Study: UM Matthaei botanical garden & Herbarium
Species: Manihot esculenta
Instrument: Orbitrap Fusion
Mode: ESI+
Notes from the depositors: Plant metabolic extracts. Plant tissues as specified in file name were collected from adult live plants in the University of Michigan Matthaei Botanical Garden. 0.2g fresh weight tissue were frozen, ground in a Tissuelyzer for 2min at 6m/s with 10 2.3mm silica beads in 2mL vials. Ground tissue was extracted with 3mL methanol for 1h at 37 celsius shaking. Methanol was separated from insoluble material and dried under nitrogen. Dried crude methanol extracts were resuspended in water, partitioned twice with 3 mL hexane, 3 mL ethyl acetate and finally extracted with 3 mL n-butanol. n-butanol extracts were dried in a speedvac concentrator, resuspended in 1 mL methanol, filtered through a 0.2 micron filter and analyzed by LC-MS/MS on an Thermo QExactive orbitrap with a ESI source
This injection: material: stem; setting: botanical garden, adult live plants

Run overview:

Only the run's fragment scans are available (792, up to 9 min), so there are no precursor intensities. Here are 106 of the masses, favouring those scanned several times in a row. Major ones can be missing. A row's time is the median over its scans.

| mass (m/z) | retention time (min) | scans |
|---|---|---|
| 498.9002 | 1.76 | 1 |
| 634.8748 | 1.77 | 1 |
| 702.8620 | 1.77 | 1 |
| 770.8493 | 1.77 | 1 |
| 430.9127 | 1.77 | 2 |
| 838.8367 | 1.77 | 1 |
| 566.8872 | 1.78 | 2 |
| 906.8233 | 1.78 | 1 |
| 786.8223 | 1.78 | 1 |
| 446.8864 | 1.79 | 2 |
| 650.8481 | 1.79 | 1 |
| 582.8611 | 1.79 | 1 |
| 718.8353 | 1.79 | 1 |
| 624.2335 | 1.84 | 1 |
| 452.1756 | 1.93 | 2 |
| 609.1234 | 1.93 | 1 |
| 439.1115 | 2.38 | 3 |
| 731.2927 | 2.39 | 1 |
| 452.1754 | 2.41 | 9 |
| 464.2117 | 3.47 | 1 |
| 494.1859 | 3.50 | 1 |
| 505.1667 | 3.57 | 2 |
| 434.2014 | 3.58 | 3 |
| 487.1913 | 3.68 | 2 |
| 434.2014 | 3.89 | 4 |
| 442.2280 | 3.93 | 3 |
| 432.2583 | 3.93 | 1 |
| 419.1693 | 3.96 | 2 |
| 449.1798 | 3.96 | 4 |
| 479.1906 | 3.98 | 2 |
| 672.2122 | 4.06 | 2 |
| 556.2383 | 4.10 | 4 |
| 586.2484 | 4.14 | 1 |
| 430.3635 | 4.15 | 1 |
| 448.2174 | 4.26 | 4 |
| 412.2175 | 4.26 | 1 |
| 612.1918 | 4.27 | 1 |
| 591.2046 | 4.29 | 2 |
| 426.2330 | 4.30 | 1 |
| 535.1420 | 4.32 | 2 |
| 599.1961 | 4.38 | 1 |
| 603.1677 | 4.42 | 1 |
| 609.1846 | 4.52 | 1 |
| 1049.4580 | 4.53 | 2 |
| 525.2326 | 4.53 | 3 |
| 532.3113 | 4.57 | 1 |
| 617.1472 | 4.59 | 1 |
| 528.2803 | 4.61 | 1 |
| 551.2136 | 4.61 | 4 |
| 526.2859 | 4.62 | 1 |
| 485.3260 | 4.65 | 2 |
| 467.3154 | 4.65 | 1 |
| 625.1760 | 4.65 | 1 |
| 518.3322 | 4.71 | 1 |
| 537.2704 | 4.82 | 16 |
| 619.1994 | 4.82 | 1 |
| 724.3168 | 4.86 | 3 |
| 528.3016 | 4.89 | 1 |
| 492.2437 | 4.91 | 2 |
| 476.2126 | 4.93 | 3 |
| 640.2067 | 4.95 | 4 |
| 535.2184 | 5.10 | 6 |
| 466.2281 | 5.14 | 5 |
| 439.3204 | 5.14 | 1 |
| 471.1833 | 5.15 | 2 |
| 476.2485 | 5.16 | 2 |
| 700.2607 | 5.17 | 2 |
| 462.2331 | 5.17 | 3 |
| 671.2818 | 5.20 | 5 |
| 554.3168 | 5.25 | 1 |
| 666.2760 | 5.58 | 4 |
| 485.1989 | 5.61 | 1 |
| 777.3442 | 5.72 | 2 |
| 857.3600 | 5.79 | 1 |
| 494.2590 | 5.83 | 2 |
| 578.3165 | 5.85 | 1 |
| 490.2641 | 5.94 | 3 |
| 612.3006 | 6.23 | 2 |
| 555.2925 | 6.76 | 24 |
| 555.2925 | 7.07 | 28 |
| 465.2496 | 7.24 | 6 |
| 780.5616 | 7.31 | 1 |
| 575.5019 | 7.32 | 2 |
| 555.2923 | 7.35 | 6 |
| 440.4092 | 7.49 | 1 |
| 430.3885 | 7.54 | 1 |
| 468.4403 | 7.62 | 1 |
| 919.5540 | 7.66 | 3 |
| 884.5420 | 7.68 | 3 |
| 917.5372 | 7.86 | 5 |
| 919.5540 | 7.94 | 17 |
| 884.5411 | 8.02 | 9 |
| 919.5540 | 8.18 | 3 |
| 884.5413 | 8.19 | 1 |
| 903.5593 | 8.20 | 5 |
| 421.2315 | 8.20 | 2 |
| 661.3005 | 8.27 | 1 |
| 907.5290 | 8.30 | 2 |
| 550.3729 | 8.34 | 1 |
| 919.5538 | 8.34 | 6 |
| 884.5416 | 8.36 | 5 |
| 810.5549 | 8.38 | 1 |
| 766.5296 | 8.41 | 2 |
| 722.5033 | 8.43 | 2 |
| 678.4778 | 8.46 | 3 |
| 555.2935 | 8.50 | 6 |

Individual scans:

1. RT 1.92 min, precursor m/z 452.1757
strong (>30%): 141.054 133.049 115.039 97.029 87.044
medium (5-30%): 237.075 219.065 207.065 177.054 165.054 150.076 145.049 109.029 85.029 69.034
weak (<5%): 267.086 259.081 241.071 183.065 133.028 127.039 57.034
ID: [M+NH4]+ of C18H26O12; a weak lead is COc1cc(OC2OC(COC3OCC(O)(CO)C3O)C(O)C(O)C2O)ccc1O or something close to it.
Candidates for C18H26O12 [M+NH4]+, with the chance of each: COc1cc(OC2OC(COC3OCC(O)(CO)C3O)C(O)C(O)C2O)ccc1O, p=0.32; COc1cc(OC2OC(CO)C(O)C(O)C2OC2OCC(O)(CO)C2O)ccc1O, p=0.05; something else, p=0.63
Fragment ions: 69.034: C4H5O+; 85.029: C4H5O2+; 87.044: C4H7O2+; 97.029: C5H5O2+; 109.029: C6H5O2+; 115.039: C5H7O3+; 127.039: C6H7O3+; 133.049: C5H9O4+; 141.054: C7H9O3+; 145.049: C6H9O4+; 150.076: C5H12NO4+; 165.054: C9H9O3+; 177.054: C10H9O3+; 183.065: C9H11O4+; 207.065: C11H11O4+; 219.065: C12H11O4+; 237.075: C12H13O5+

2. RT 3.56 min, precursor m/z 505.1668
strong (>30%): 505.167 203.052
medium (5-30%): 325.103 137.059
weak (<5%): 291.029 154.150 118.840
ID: [M+Na]+ of C23H30O11; a weak lead is Hovetrichoside A, COc1cc(C(CO)C(OC2OC(CO)C(O)C(O)C2O)c2ccc(O)c(OC)c2)ccc1O or something close to it. Likely class: Stilbenes.
Fragment ions: 137.059: C8H9O2+; 203.052: C6H12NaO6+; 505.167: precursor

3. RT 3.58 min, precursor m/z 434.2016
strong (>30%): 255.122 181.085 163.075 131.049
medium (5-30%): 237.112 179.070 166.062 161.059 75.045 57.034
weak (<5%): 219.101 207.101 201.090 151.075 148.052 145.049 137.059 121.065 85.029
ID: [M+NH4]+ of C19H28O10; a weak lead is COc1cc(C=CCO)ccc1OC(CO)COC1OC(CO)C(O)C(O)C1O or something close to it.
Candidates for C19H28O10 [M+NH4]+, with the chance of each: COc1cc(C=CCO)ccc1OC(CO)COC1OC(CO)C(O)C(O)C1O, p=0.28; COc1cc(C=CCOC(CO)COC2OC(CO)C(O)C(O)C2O)ccc1O, p=0.13; something else, p=0.59
Fragment ions: 57.034: C3H5O+; 75.045: C3H7O2+; 85.029: C4H5O2+; 131.049: C9H7O+; 151.075: C9H11O2+; 161.059: C10H9O2+; 163.075: C10H11O2+; 179.070: C10H11O3+; 181.085: C10H13O3+; 237.112: C13H17O4+; 255.122: C13H19O5+

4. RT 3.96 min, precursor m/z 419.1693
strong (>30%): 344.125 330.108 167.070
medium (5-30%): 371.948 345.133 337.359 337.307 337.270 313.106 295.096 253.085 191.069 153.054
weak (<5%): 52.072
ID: [M+H]+ of C22H26O8; a weak lead is syringaresinol, COc1cc(C2OCC3C(c4cc(OC)c(O)c(OC)c4)OCC23)cc(OC)c1O or something close to it. Likely class: Furanoid lignans.
Candidates for C22H26O8 [M+H]+, with the chance of each: syringaresinol, COc1cc(C2OCC3C(c4cc(OC)c(O)c(OC)c4)OCC23)cc(OC)c1O, p=0.39; something else, p=0.61
Fragment ions: 153.054: C8H9O3+; 167.070: C9H11O3+; 313.106: C18H17O5+; 330.108: C18H18O6+•; 344.125: C19H20O6+•; 345.133: C19H21O6+ (C3H6O2 lost)

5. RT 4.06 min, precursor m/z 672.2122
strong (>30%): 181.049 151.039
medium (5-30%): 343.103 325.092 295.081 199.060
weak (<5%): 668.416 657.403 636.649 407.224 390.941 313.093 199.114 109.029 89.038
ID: [M+NH4]+ of C29H34O17; a weak lead is COc1cc2ccc1OC1OC(COC(=O)c3cc(OC)c(c(OC)c3)OC3OC(COC2=O)C(O)C(O)C3O)C(O)C(O)C1O or something close to it. Likely class: Tannins.
Fragment ions: 151.039: C8H7O3+; 181.049: C9H9O4+; 199.060: C9H11O5+; 295.081: C14H15O7+; 313.093: C14H17O8+; 325.092: C15H17O8+; 343.103: C15H19O9+

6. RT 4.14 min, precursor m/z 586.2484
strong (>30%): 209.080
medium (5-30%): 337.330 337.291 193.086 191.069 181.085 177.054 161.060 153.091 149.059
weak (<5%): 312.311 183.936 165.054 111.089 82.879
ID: [M+NH4]+ of C27H36O13; a weak lead is Citrusin B, COc1cc(C(O)C(CO)Oc2c(OC)cc(C=CCO)cc2OC)ccc1OC1OC(CO)C(O)C(O)C1O or something close to it.
Candidates for C27H36O13 [M+NH4]+, with the chance of each: Citrusin B, COc1cc(C(O)C(CO)Oc2c(OC)cc(C=CCO)cc2OC)ccc1OC1OC(CO)C(O)C(O)C1O, p=0.30; Guaiacylglycerol beta-sinapyl ether 7-O-glucoside, COc1cc(C(OC2OC(CO)C(O)C(O)C2O)C(CO)Oc2c(OC)cc(C=CCO)cc2OC)ccc1O, p=0.11; COc1cc(C(O)C(CO)Oc2c(OC)cc(C=CCOC3OC(CO)C(O)C(O)C3O)cc2OC)ccc1O, p=0.03; something else, p=0.56
Fragment ions: 149.059: C9H9O2+; 153.091: C9H13O2+; 161.060: C10H9O2+; 177.054: C10H9O3+; 181.085: C10H13O3+; 193.086: C11H13O3+; 209.080: C11H13O4+

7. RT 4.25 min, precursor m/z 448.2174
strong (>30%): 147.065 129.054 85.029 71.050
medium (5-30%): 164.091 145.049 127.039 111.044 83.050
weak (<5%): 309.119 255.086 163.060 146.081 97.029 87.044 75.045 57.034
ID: [M+NH4]+ of C20H30O10; a weak lead is CC1OC(OC2C(O)C(CO)OC(OCCc3ccccc3)C2O)C(O)C(O)C1O or something close to it. Likely class: Organooxygen compounds.
Fragment ions: 71.050: C4H7O+; 75.045: C3H7O2+; 83.050: C5H7O+; 85.029: C4H5O2+; 111.044: C6H7O2+; 127.039: C6H7O3+; 129.054: C6H9O3+; 145.049: C6H9O4+; 147.065: C6H11O4+; 164.091: C6H14NO4+

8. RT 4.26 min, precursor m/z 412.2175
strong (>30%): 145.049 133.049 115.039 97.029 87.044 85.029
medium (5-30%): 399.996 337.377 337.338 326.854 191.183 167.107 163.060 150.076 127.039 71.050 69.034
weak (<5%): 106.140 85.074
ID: [M+NH4]+ of C17H30O10; a weak lead is CC(C)=CCCOC1OC(COC2OCC(O)(CO)C2O)C(O)C(O)C1O or something close to it. Likely class: Fatty Acyls.
Fragment ions: 69.034: C4H5O+; 71.050: C4H7O+; 85.029: C4H5O2+; 87.044: C4H7O2+; 97.029: C5H5O2+; 115.039: C5H7O3+; 127.039: C6H7O3+; 133.049: C5H9O4+; 145.049: C6H9O4+; 150.076: C5H12NO4+; 163.060: C6H11O5+; 167.107: C10H15O2+

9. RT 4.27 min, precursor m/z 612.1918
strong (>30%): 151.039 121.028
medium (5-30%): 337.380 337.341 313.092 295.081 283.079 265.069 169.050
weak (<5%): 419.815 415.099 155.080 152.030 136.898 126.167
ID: [M+NH4]+ of C27H30O15; a weak lead is COc1cc2ccc1OC1OC(COC(=O)c3ccc(cc3)OC3OC(COC2=O)C(O)C(O)C3O)C(O)C(O)C1O or something close to it.
Fragment ions: 121.028: C7H5O2+; 151.039: C8H7O3+; 169.050: C8H9O4+; 295.081: C14H15O7+; 313.092: C14H17O8+

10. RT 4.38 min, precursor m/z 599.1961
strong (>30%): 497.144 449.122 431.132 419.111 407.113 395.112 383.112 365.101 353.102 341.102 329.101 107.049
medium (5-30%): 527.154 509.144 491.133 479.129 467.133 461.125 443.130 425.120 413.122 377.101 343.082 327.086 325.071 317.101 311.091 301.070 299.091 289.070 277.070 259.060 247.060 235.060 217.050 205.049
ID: Likely Phloretin + C-Hex, C-Hex, O=C(CCc1ccc(O)cc1)c1c(O)c(C2OC(CO)C(O)C(O)C2O)c(O)c(C2OC(CO)C(O)C(O)C2O)c1O (C27H34O15, [M+H]+). Likely class: Linear 1,3-diarylpropanoids.
Candidates for C27H34O15 [M+H]+, with the chance of each: Phloretin + C-Hex, C-Hex, O=C(CCc1ccc(O)cc1)c1c(O)c(C2OC(CO)C(O)C(O)C2O)c(O)c(C2OC(CO)C(O)C(O)C2O)c1O, p=0.75; O=C(CCc1cc(C2OC(CO)C(O)C(O)C2O)c(O)c(C2OC(CO)C(O)C(O)C2O)c1)c1c(O)cc(O)cc1O, p=0.04; something else, p=0.21
Fragment ions: 107.049: C7H7O+ hydroxybenzyl; 205.049: C11H9O4+; 217.050: C12H9O4+; 235.060: C12H11O5+; 247.060: C13H11O5+; 259.060: C14H11O5+; 277.070: C14H13O6+; 289.070: C15H13O6+; 299.091: C17H15O5+; 301.070: C16H13O6+; 311.091: C18H15O5+; 317.101: C17H17O6+; 325.071: C18H13O6+; 327.086: C18H15O6+; 329.101: C18H17O6+; 341.102: C19H17O6+; 343.082: C18H15O7+; 419.111: C24H19O7+; 449.122: C25H21O8+; 467.133: C25H23O9+; 497.144: C26H25O10+; 509.144: C27H25O10+; 527.154: C27H27O11+

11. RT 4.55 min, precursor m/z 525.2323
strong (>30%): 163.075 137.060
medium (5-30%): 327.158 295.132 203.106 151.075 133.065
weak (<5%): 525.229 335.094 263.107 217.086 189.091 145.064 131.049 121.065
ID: [M+H]+ of C26H36O11; a weak lead is Secoisolariciresinol monoglucoside, COc1cc(CC(CO)C(COC2OC(CO)C(O)C(O)C2O)Cc2ccc(O)c(OC)c2)ccc1O or something close to it. Likely class: Lignan glycosides.
Candidates for C26H36O11 [M+H]+, with the chance of each: Secoisolariciresinol monoglucoside, COc1cc(CC(CO)C(COC2OC(CO)C(O)C(O)C2O)Cc2ccc(O)c(OC)c2)ccc1O, p=0.27; something else, p=0.73
Fragment ions: 133.065: C9H9O+; 137.060: C8H9O2+; 151.075: C9H11O2+; 163.075: C10H11O2+; 189.091: C12H13O2+; 203.106: C13H15O2+; 327.158: C20H23O4+; 525.229: precursor

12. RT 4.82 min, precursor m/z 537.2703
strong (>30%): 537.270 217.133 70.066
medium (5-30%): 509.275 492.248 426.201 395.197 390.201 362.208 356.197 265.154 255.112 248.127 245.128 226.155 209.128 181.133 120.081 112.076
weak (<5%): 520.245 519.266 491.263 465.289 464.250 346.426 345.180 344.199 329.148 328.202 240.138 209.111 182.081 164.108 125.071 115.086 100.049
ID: Ion C29H37N4O6+, likely [M+H]+ of C29H36N4O6; structure open.
Fragment ions: 70.066: C4H8N+; 112.076: C6H10NO+; 115.086: C5H11N2O+; 120.081: C8H10N+; 125.071: C6H9N2O+; 164.108: C10H14NO+; 182.081: C9H12NO3+; 209.128: C11H17N2O2+; 217.133: C13H17N2O+; 226.155: C11H20N3O2+; 240.138: C16H18NO+; 245.128: C14H17N2O2+; 255.112: C15H15N2O2+; 265.154: C14H21N2O3+; 328.202: C19H26N3O2+; 345.180: C19H25N2O4+; 356.197: C20H26N3O3+; 362.208: C19H28N3O4+; 390.201: C20H28N3O5+; 395.197: C23H27N2O4+; 426.201: C23H28N3O5+; 492.248: C28H34N3O5+ (CH3NO lost); 509.275: C28H37N4O5+ (CO lost); 520.245: C29H34N3O6+ (NH3 lost); 537.270: precursor

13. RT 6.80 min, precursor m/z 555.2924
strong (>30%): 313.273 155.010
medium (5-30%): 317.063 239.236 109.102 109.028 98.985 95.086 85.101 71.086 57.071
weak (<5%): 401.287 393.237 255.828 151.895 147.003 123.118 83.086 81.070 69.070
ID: Likely the lipid LPI 16:0 (C25H49O12P, [M+H-H2O]+).
Fragment ions: 57.071: C4H9+; 69.070: C5H9+; 71.086: C5H11+; 81.070: C6H9+; 83.086: C6H11+; 85.101: C6H13+; 95.086: C7H11+; 98.985: H4O4P+; 109.028: C6H5O2+; 109.102: C8H13+; 155.010: C3H8O5P+; 313.273: C19H37O3+; 317.063: C9H18O10P+

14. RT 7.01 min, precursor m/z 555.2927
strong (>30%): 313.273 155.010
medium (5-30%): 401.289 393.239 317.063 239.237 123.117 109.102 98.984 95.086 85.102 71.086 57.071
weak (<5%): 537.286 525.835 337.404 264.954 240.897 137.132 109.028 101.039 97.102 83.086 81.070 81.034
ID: Likely the lipid LPI 16:0 (C25H49O12P, [M+H-H2O]+).
Fragment ions: 57.071: C4H9+; 71.086: C5H11+; 81.070: C6H9+; 83.086: C6H11+; 85.102: C6H13+; 95.086: C7H11+; 98.984: H4O4P+; 109.102: C8H13+; 123.117: C9H15+; 155.010: C3H8O5P+; 239.237: C16H31O+; 313.273: C19H37O3+; 317.063: C9H18O10P+; 393.239: C19H38O6P+; 401.289: C22H41O6+

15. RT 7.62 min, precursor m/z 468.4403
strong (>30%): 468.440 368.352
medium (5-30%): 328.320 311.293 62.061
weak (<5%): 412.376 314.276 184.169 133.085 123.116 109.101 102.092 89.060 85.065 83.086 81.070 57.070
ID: Likely CCCCCCCCCCCCCCCCCC(=O)OCCN1C(C)(C)CC(O)CC1(C)C or a close isomer (C29H57NO3, [M+H]+). Likely class: Fatty Acyls.
Fragment ions: 57.070: C4H9+; 62.061: C2H8NO+; 85.065: C5H9O+; 102.092: C5H12NO+; 123.116: C9H15+; 311.293: C20H39O2+; 328.320: C20H42NO2+; 368.352: C23H46NO2+; 468.440: precursor

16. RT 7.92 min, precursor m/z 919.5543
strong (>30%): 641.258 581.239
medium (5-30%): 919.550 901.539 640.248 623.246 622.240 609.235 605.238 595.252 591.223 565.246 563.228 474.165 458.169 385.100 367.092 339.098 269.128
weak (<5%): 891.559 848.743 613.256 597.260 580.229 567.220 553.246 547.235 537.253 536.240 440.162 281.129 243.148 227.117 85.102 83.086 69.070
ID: Ion C55H75N4O8+, likely [M+H]+ of C55H74N4O8; structure open. This scan alone may not settle the call.
Fragment ions: 269.128: C16H17N2O2+; 339.098: C18H15N2O5+; 367.092: C19H15N2O6+; 474.165: C26H24N3O6+; 563.228: C33H31N4O5+; 565.246: C33H33N4O5+; 581.239: C33H33N4O6+; 591.223: C34H31N4O6+; 605.238: C35H33N4O6+; 609.235: C34H33N4O7+; 641.258: C35H37N4O8+; 919.550: precursor

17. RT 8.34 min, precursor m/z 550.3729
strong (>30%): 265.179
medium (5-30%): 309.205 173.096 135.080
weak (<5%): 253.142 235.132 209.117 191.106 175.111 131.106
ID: Tentatively CCCCOCCOCC(O)COc1ccc(C(C)(C)c2ccc(OCC(O)COCCCC)cc2)cc1 (C31H48O7, [M+NH4]+). Likely class: Benzene and substituted derivatives.
Candidates for C31H48O7 [M+NH4]+, with the chance of each: CCCCOCCOCC(O)COc1ccc(C(C)(C)c2ccc(OCC(O)COCCCC)cc2)cc1, p=0.65; CC(C)COCCOCC(O)COc1ccc(C(C)(C)c2ccc(OCC(O)COCC(C)C)cc2)cc1 (in silico), p=0.03; something else, p=0.32
Fragment ions: 135.080: C9H11O+; 173.096: C12H13O+; 265.179: C16H25O3+; 309.205: C18H29O4+

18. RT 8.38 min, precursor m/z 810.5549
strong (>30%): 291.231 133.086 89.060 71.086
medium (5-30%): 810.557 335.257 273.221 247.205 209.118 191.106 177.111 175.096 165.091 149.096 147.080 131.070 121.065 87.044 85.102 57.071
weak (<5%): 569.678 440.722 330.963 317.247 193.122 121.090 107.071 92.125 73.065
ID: [M+NH4]+ of C41H76O14; a weak lead is CCCCCCCCCc1ccc(OCCOCCOCCOCCOCCOCCOCCOCCOCCOCCOCCOCCOCCO)cc1 or something close to it.
Candidates for C41H76O14 [M+NH4]+, with the chance of each: CCCCCCCCCc1ccc(OCCOCCOCCOCCOCCOCCOCCOCCOCCOCCOCCOCCOCCO)cc1, p=0.23; CCCCCCC(C)(C)c1ccc(OCCOCCOCCOCCOCCOCCOCCOCCOCCOCCOCCOCCOCCO)cc1, p=0.05; CCC(C)CCC(CC)c1ccc(OCCOCCOCCOCCOCCOCCOCCOCCOCCOCCOCCOCCOCCO)cc1, p=0.05; CCCCCC(C)(CC)c1ccc(OCCOCCOCCOCCOCCOCCOCCOCCOCCOCCOCCOCCOCCO)cc1, p=0.03; something else, p=0.64
Fragment ions: 57.071: C4H9+; 71.086: C5H11+; 85.102: C6H13+; 87.044: C4H7O2+; 89.060: C4H9O2+; 121.065: C8H9O+; 131.070: C6H11O3+; 133.086: C6H13O3+; 147.080: C10H11O+; 149.096: C10H13O+; 165.091: C10H13O2+; 175.096: C8H15O4+; 191.106: C12H15O2+; 209.118: C12H17O3+; 247.205: C17H27O+; 273.221: C19H29O+; 291.231: C19H31O2+; 335.257: C21H35O3+; 810.557: precursor

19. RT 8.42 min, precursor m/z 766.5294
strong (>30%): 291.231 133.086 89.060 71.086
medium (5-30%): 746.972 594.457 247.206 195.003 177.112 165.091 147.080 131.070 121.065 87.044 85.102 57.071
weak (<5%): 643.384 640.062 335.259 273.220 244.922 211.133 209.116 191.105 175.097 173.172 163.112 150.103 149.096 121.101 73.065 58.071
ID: [M+NH4]+ of C39H72O13; a weak lead is CCCCCCCCCc1ccc(OCCOCCOCCOCCOCCOCCOCCOCCOCCOCCOCCOCCO)cc1 or something close to it. Likely class: Phenol ethers.
Candidates for C39H72O13 [M+NH4]+, with the chance of each: CCCCCCCCCc1ccc(OCCOCCOCCOCCOCCOCCOCCOCCOCCOCCOCCOCCO)cc1, p=0.34; CCCCCCC(C)(C)c1ccc(OCCOCCOCCOCCOCCOCCOCCOCCOCCOCCOCCOCCO)cc1, p=0.10; CCC(C)CCC(CC)c1ccc(OCCOCCOCCOCCOCCOCCOCCOCCOCCOCCOCCOCCO)cc1, p=0.06; CCCCC(CCCC)c1ccc(OCCOCCOCCOCCOCCOCCOCCOCCOCCOCCOCCOCCO)cc1, p=0.03; something else, p=0.47
Fragment ions: 57.071: C4H9+; 71.086: C5H11+; 85.102: C6H13+; 87.044: C4H7O2+; 89.060: C4H9O2+; 121.065: C8H9O+; 131.070: C6H11O3+; 133.086: C6H13O3+; 147.080: C10H11O+; 165.091: C10H13O2+; 175.097: C8H15O4+; 177.112: C8H17O4+; 247.206: C17H27O+; 291.231: C19H31O2+; 594.457: C31H64NO9+

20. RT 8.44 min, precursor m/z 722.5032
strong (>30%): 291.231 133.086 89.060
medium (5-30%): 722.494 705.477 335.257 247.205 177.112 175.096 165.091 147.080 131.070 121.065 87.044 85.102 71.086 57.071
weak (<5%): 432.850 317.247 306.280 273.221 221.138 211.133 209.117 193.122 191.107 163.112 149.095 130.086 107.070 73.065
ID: [M+NH4]+ of C37H68O12; a weak lead is CCCCCCCCCc1ccc(OCCOCCOCCOCCOCCOCCOCCOCCOCCOCCOCCO)cc1 or something close to it. Likely class: Phenol ethers.
Candidates for C37H68O12 [M+NH4]+, with the chance of each: CCCCCCCCCc1ccc(OCCOCCOCCOCCOCCOCCOCCOCCOCCOCCOCCO)cc1, p=0.37; CCCCCCC(C)(C)c1ccc(OCCOCCOCCOCCOCCOCCOCCOCCOCCOCCOCCO)cc1, p=0.11; CCC(C)CCC(CC)c1ccc(OCCOCCOCCOCCOCCOCCOCCOCCOCCOCCOCCO)cc1, p=0.06; something else, p=0.46
Fragment ions: 57.071: C4H9+; 71.086: C5H11+; 85.102: C6H13+; 87.044: C4H7O2+; 89.060: C4H9O2+; 121.065: C8H9O+; 131.070: C6H11O3+; 133.086: C6H13O3+; 147.080: C10H11O+; 149.095: C10H13O+; 165.091: C10H13O2+; 175.096: C8H15O4+; 177.112: C8H17O4+; 221.138: C10H21O5+; 247.205: C17H27O+; 273.221: C19H29O+; 291.231: C19H31O2+; 705.477: C37H69O12+ (NH3 lost)

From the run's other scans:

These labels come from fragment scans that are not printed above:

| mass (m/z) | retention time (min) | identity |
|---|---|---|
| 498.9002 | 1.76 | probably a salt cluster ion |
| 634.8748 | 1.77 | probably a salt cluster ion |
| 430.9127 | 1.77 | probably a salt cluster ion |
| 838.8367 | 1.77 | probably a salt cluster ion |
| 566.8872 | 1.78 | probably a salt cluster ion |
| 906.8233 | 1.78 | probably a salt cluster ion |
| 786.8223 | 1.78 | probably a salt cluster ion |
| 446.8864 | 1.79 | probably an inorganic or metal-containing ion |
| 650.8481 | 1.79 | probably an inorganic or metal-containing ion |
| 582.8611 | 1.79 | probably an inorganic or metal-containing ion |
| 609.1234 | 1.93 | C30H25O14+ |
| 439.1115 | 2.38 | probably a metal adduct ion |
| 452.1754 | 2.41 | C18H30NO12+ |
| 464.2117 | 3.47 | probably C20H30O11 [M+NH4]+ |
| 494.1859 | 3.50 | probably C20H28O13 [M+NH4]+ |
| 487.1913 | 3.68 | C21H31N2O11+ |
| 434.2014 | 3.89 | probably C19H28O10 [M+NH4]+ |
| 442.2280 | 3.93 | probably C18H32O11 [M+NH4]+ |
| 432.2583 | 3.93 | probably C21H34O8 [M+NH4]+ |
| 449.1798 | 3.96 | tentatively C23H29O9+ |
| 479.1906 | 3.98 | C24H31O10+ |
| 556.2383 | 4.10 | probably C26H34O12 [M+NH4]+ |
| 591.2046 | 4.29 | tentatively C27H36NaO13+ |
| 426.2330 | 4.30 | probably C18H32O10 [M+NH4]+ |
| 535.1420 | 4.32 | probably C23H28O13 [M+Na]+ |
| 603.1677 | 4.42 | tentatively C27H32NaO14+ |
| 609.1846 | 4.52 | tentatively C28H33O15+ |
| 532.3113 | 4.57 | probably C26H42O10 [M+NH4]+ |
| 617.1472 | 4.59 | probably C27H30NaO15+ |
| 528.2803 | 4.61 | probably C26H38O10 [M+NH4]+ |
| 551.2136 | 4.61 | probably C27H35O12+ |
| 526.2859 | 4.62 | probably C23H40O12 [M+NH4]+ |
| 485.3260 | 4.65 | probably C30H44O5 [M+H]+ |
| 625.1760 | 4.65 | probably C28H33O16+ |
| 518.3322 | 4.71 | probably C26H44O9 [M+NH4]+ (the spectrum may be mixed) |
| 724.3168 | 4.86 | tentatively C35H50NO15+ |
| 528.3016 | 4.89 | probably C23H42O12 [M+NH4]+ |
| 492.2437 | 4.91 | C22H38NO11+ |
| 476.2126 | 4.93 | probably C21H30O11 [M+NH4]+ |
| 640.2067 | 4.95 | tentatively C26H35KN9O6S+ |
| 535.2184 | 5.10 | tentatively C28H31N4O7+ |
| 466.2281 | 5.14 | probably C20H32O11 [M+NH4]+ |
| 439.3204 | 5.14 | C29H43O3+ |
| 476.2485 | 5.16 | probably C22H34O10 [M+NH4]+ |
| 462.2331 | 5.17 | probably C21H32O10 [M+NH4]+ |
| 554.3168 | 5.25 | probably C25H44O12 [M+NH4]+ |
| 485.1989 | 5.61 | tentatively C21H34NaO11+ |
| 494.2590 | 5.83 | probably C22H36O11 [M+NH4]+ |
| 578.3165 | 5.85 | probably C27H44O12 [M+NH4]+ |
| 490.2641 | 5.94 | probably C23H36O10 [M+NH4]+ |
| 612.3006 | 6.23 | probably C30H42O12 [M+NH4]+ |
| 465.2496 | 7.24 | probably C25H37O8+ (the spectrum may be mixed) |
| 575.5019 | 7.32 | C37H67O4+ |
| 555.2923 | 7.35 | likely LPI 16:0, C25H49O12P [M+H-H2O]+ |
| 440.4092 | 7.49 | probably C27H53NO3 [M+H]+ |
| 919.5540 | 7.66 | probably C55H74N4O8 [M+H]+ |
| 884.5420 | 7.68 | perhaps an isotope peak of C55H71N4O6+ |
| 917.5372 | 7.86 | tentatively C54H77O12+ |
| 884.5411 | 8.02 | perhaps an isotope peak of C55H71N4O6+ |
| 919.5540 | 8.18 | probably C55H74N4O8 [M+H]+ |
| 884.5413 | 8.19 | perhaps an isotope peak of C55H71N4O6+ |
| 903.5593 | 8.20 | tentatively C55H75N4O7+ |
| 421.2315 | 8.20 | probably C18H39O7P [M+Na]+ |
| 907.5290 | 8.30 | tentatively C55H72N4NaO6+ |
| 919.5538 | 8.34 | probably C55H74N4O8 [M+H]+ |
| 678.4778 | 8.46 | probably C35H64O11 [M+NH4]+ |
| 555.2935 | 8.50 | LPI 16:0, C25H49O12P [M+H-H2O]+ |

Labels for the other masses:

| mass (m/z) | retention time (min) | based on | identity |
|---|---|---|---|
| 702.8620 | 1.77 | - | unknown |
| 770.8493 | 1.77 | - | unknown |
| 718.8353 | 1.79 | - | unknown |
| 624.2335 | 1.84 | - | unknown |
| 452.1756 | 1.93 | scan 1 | tentatively COc1cc(OC2OC(COC3OCC(O)(CO)C3O)C(O)C(O)C2O)ccc1O or an isomer, C18H26O12 [M+NH4]+ |
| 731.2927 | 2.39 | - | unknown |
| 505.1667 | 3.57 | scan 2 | tentatively Hovetrichoside A or an isomer, C23H30O11 [M+Na]+ |
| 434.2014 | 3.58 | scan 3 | tentatively COc1cc(C=CCO)ccc1OC(CO)COC1OC(CO)C(O)C(O)C1O or an isomer, C19H28O10 [M+NH4]+ |
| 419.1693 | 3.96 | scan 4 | tentatively syringaresinol or an isomer, C22H26O8 [M+H]+ |
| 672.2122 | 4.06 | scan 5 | tentatively COc1cc2ccc1OC1OC(COC(=O)c3cc(OC)c(c(OC)c3)OC3OC(COC2=O)C(O)C(O)C3O)C(O)C(O)C1O or an isomer, C29H34O17 [M+NH4]+ |
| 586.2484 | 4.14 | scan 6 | tentatively Citrusin B or an isomer, C27H36O13 [M+NH4]+ |
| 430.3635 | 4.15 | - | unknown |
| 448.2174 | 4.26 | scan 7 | tentatively CC1OC(OC2C(O)C(CO)OC(OCCc3ccccc3)C2O)C(O)C(O)C1O or an isomer, C20H30O10 [M+NH4]+ |
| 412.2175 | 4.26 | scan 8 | tentatively CC(C)=CCCOC1OC(COC2OCC(O)(CO)C2O)C(O)C(O)C1O or an isomer, C17H30O10 [M+NH4]+ |
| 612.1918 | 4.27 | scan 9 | tentatively COc1cc2ccc1OC1OC(COC(=O)c3ccc(cc3)OC3OC(COC2=O)C(O)C(O)C3O)C(O)C(O)C1O or an isomer, C27H30O15 [M+NH4]+ |
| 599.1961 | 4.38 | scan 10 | likely Phloretin + C-Hex, C-Hex, C27H34O15 [M+H]+ |
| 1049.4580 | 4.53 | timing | probably [2M+H]+ of the molecule that gives 525.2326 (tentatively Secoisolariciresinol monoglucoside or an isomer) |
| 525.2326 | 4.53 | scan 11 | tentatively Secoisolariciresinol monoglucoside or an isomer, C26H36O11 [M+H]+ |
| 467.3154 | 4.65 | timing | probably [M+H-H2O]+ of the molecule that gives 485.3260 (C30H44O5) |
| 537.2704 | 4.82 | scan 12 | probably C29H36N4O6 [M+H]+ |
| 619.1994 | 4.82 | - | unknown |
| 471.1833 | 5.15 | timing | probably [M+Na]+ of the molecule that gives 466.2281 (C20H32O11) |
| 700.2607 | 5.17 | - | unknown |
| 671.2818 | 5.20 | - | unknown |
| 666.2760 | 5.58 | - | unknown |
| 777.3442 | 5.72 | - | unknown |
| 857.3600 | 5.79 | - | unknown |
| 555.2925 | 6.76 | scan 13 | likely LPI 16:0, C25H49O12P [M+H-H2O]+ |
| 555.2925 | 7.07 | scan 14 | likely LPI 16:0, C25H49O12P [M+H-H2O]+ |
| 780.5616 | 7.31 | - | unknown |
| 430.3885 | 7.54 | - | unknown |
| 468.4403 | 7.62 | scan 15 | likely CCCCCCCCCCCCCCCCCC(=O)OCCN1C(C)(C)CC(O)CC1(C)C or an isomer, C29H57NO3 [M+H]+, usually a lab contaminant |
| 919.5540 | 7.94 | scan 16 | probably C55H74N4O8 [M+H]+ |
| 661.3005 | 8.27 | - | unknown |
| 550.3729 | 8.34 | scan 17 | tentatively CCCCOCCOCC(O)COc1ccc(C(C)(C)c2ccc(OCC(O)COCCCC)cc2)cc1, C31H48O7 [M+NH4]+, usually a lab contaminant |
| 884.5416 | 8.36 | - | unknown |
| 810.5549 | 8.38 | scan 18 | tentatively CCCCCCCCCc1ccc(OCCOCCOCCOCCOCCOCCOCCOCCOCCOCCOCCOCCOCCO)cc1 or an isomer, C41H76O14 [M+NH4]+, usually a lab contaminant |
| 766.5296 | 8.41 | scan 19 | tentatively CCCCCCCCCc1ccc(OCCOCCOCCOCCOCCOCCOCCOCCOCCOCCOCCOCCO)cc1 or an isomer, C39H72O13 [M+NH4]+, usually a lab contaminant |
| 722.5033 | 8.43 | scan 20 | tentatively CCCCCCCCCc1ccc(OCCOCCOCCOCCOCCOCCOCCOCCOCCOCCOCCO)cc1 or an isomer, C37H68O12 [M+NH4]+, usually a lab contaminant |

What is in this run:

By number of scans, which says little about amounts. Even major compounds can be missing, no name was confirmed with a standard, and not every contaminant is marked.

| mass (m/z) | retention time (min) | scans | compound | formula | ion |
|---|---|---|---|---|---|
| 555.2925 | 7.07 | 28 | likely LPI 16:0 | C25H49O12P | [M+H-H2O]+ |
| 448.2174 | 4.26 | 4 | tentatively CC1OC(OC2C(O)C(CO)OC(OCCc3ccccc3)C2O)C(O)C(O)C1O or an isomer | C20H30O10 | [M+NH4]+ |
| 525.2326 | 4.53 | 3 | tentatively Secoisolariciresinol monoglucoside or an isomer | C26H36O11 | [M+H]+ |
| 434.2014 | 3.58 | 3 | tentatively COc1cc(C=CCO)ccc1OC(CO)COC1OC(CO)C(O)C(O)C1O or an isomer | C19H28O10 | [M+NH4]+ |
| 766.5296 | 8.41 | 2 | tentatively CCCCCCCCCc1ccc(OCCOCCOCCOCCOCCOCCOCCOCCOCCOCCOCCOCCO)cc1 or an isomer, usually a lab contaminant | C39H72O13 | [M+NH4]+ |
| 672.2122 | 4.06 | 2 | tentatively COc1cc2ccc1OC1OC(COC(=O)c3cc(OC)c(c(OC)c3)OC3OC(COC2=O)C(O)C(O)C3O)C(O)C(O)C1O or an isomer | C29H34O17 | [M+NH4]+ |
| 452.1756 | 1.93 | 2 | tentatively COc1cc(OC2OC(COC3OCC(O)(CO)C3O)C(O)C(O)C2O)ccc1O or an isomer | C18H26O12 | [M+NH4]+ |
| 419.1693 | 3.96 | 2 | tentatively syringaresinol or an isomer | C22H26O8 | [M+H]+ |
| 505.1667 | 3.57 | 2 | tentatively Hovetrichoside A or an isomer | C23H30O11 | [M+Na]+ |
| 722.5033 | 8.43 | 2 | tentatively CCCCCCCCCc1ccc(OCCOCCOCCOCCOCCOCCOCCOCCOCCOCCOCCO)cc1 or an isomer, usually a lab contaminant | C37H68O12 | [M+NH4]+ |
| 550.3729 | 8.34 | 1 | tentatively CCCCOCCOCC(O)COc1ccc(C(C)(C)c2ccc(OCC(O)COCCCC)cc2)cc1, usually a lab contaminant | C31H48O7 | [M+NH4]+ |
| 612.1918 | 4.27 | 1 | tentatively COc1cc2ccc1OC1OC(COC(=O)c3ccc(cc3)OC3OC(COC2=O)C(O)C(O)C3O)C(O)C(O)C1O or an isomer | C27H30O15 | [M+NH4]+ |
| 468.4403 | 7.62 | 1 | likely CCCCCCCCCCCCCCCCCC(=O)OCCN1C(C)(C)CC(O)CC1(C)C or an isomer, usually a lab contaminant | C29H57NO3 | [M+H]+ |
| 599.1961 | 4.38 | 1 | likely Phloretin + C-Hex, C-Hex | C27H34O15 | [M+H]+ |
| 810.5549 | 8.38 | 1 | tentatively CCCCCCCCCc1ccc(OCCOCCOCCOCCOCCOCCOCCOCCOCCOCCOCCOCCOCCO)cc1 or an isomer, usually a lab contaminant | C41H76O14 | [M+NH4]+ |
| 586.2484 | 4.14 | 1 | tentatively Citrusin B or an isomer | C27H36O13 | [M+NH4]+ |
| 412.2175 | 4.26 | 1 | tentatively CC(C)=CCCOC1OC(COC2OCC(O)(CO)C2O)C(O)C(O)C1O or an isomer | C17H30O10 | [M+NH4]+ |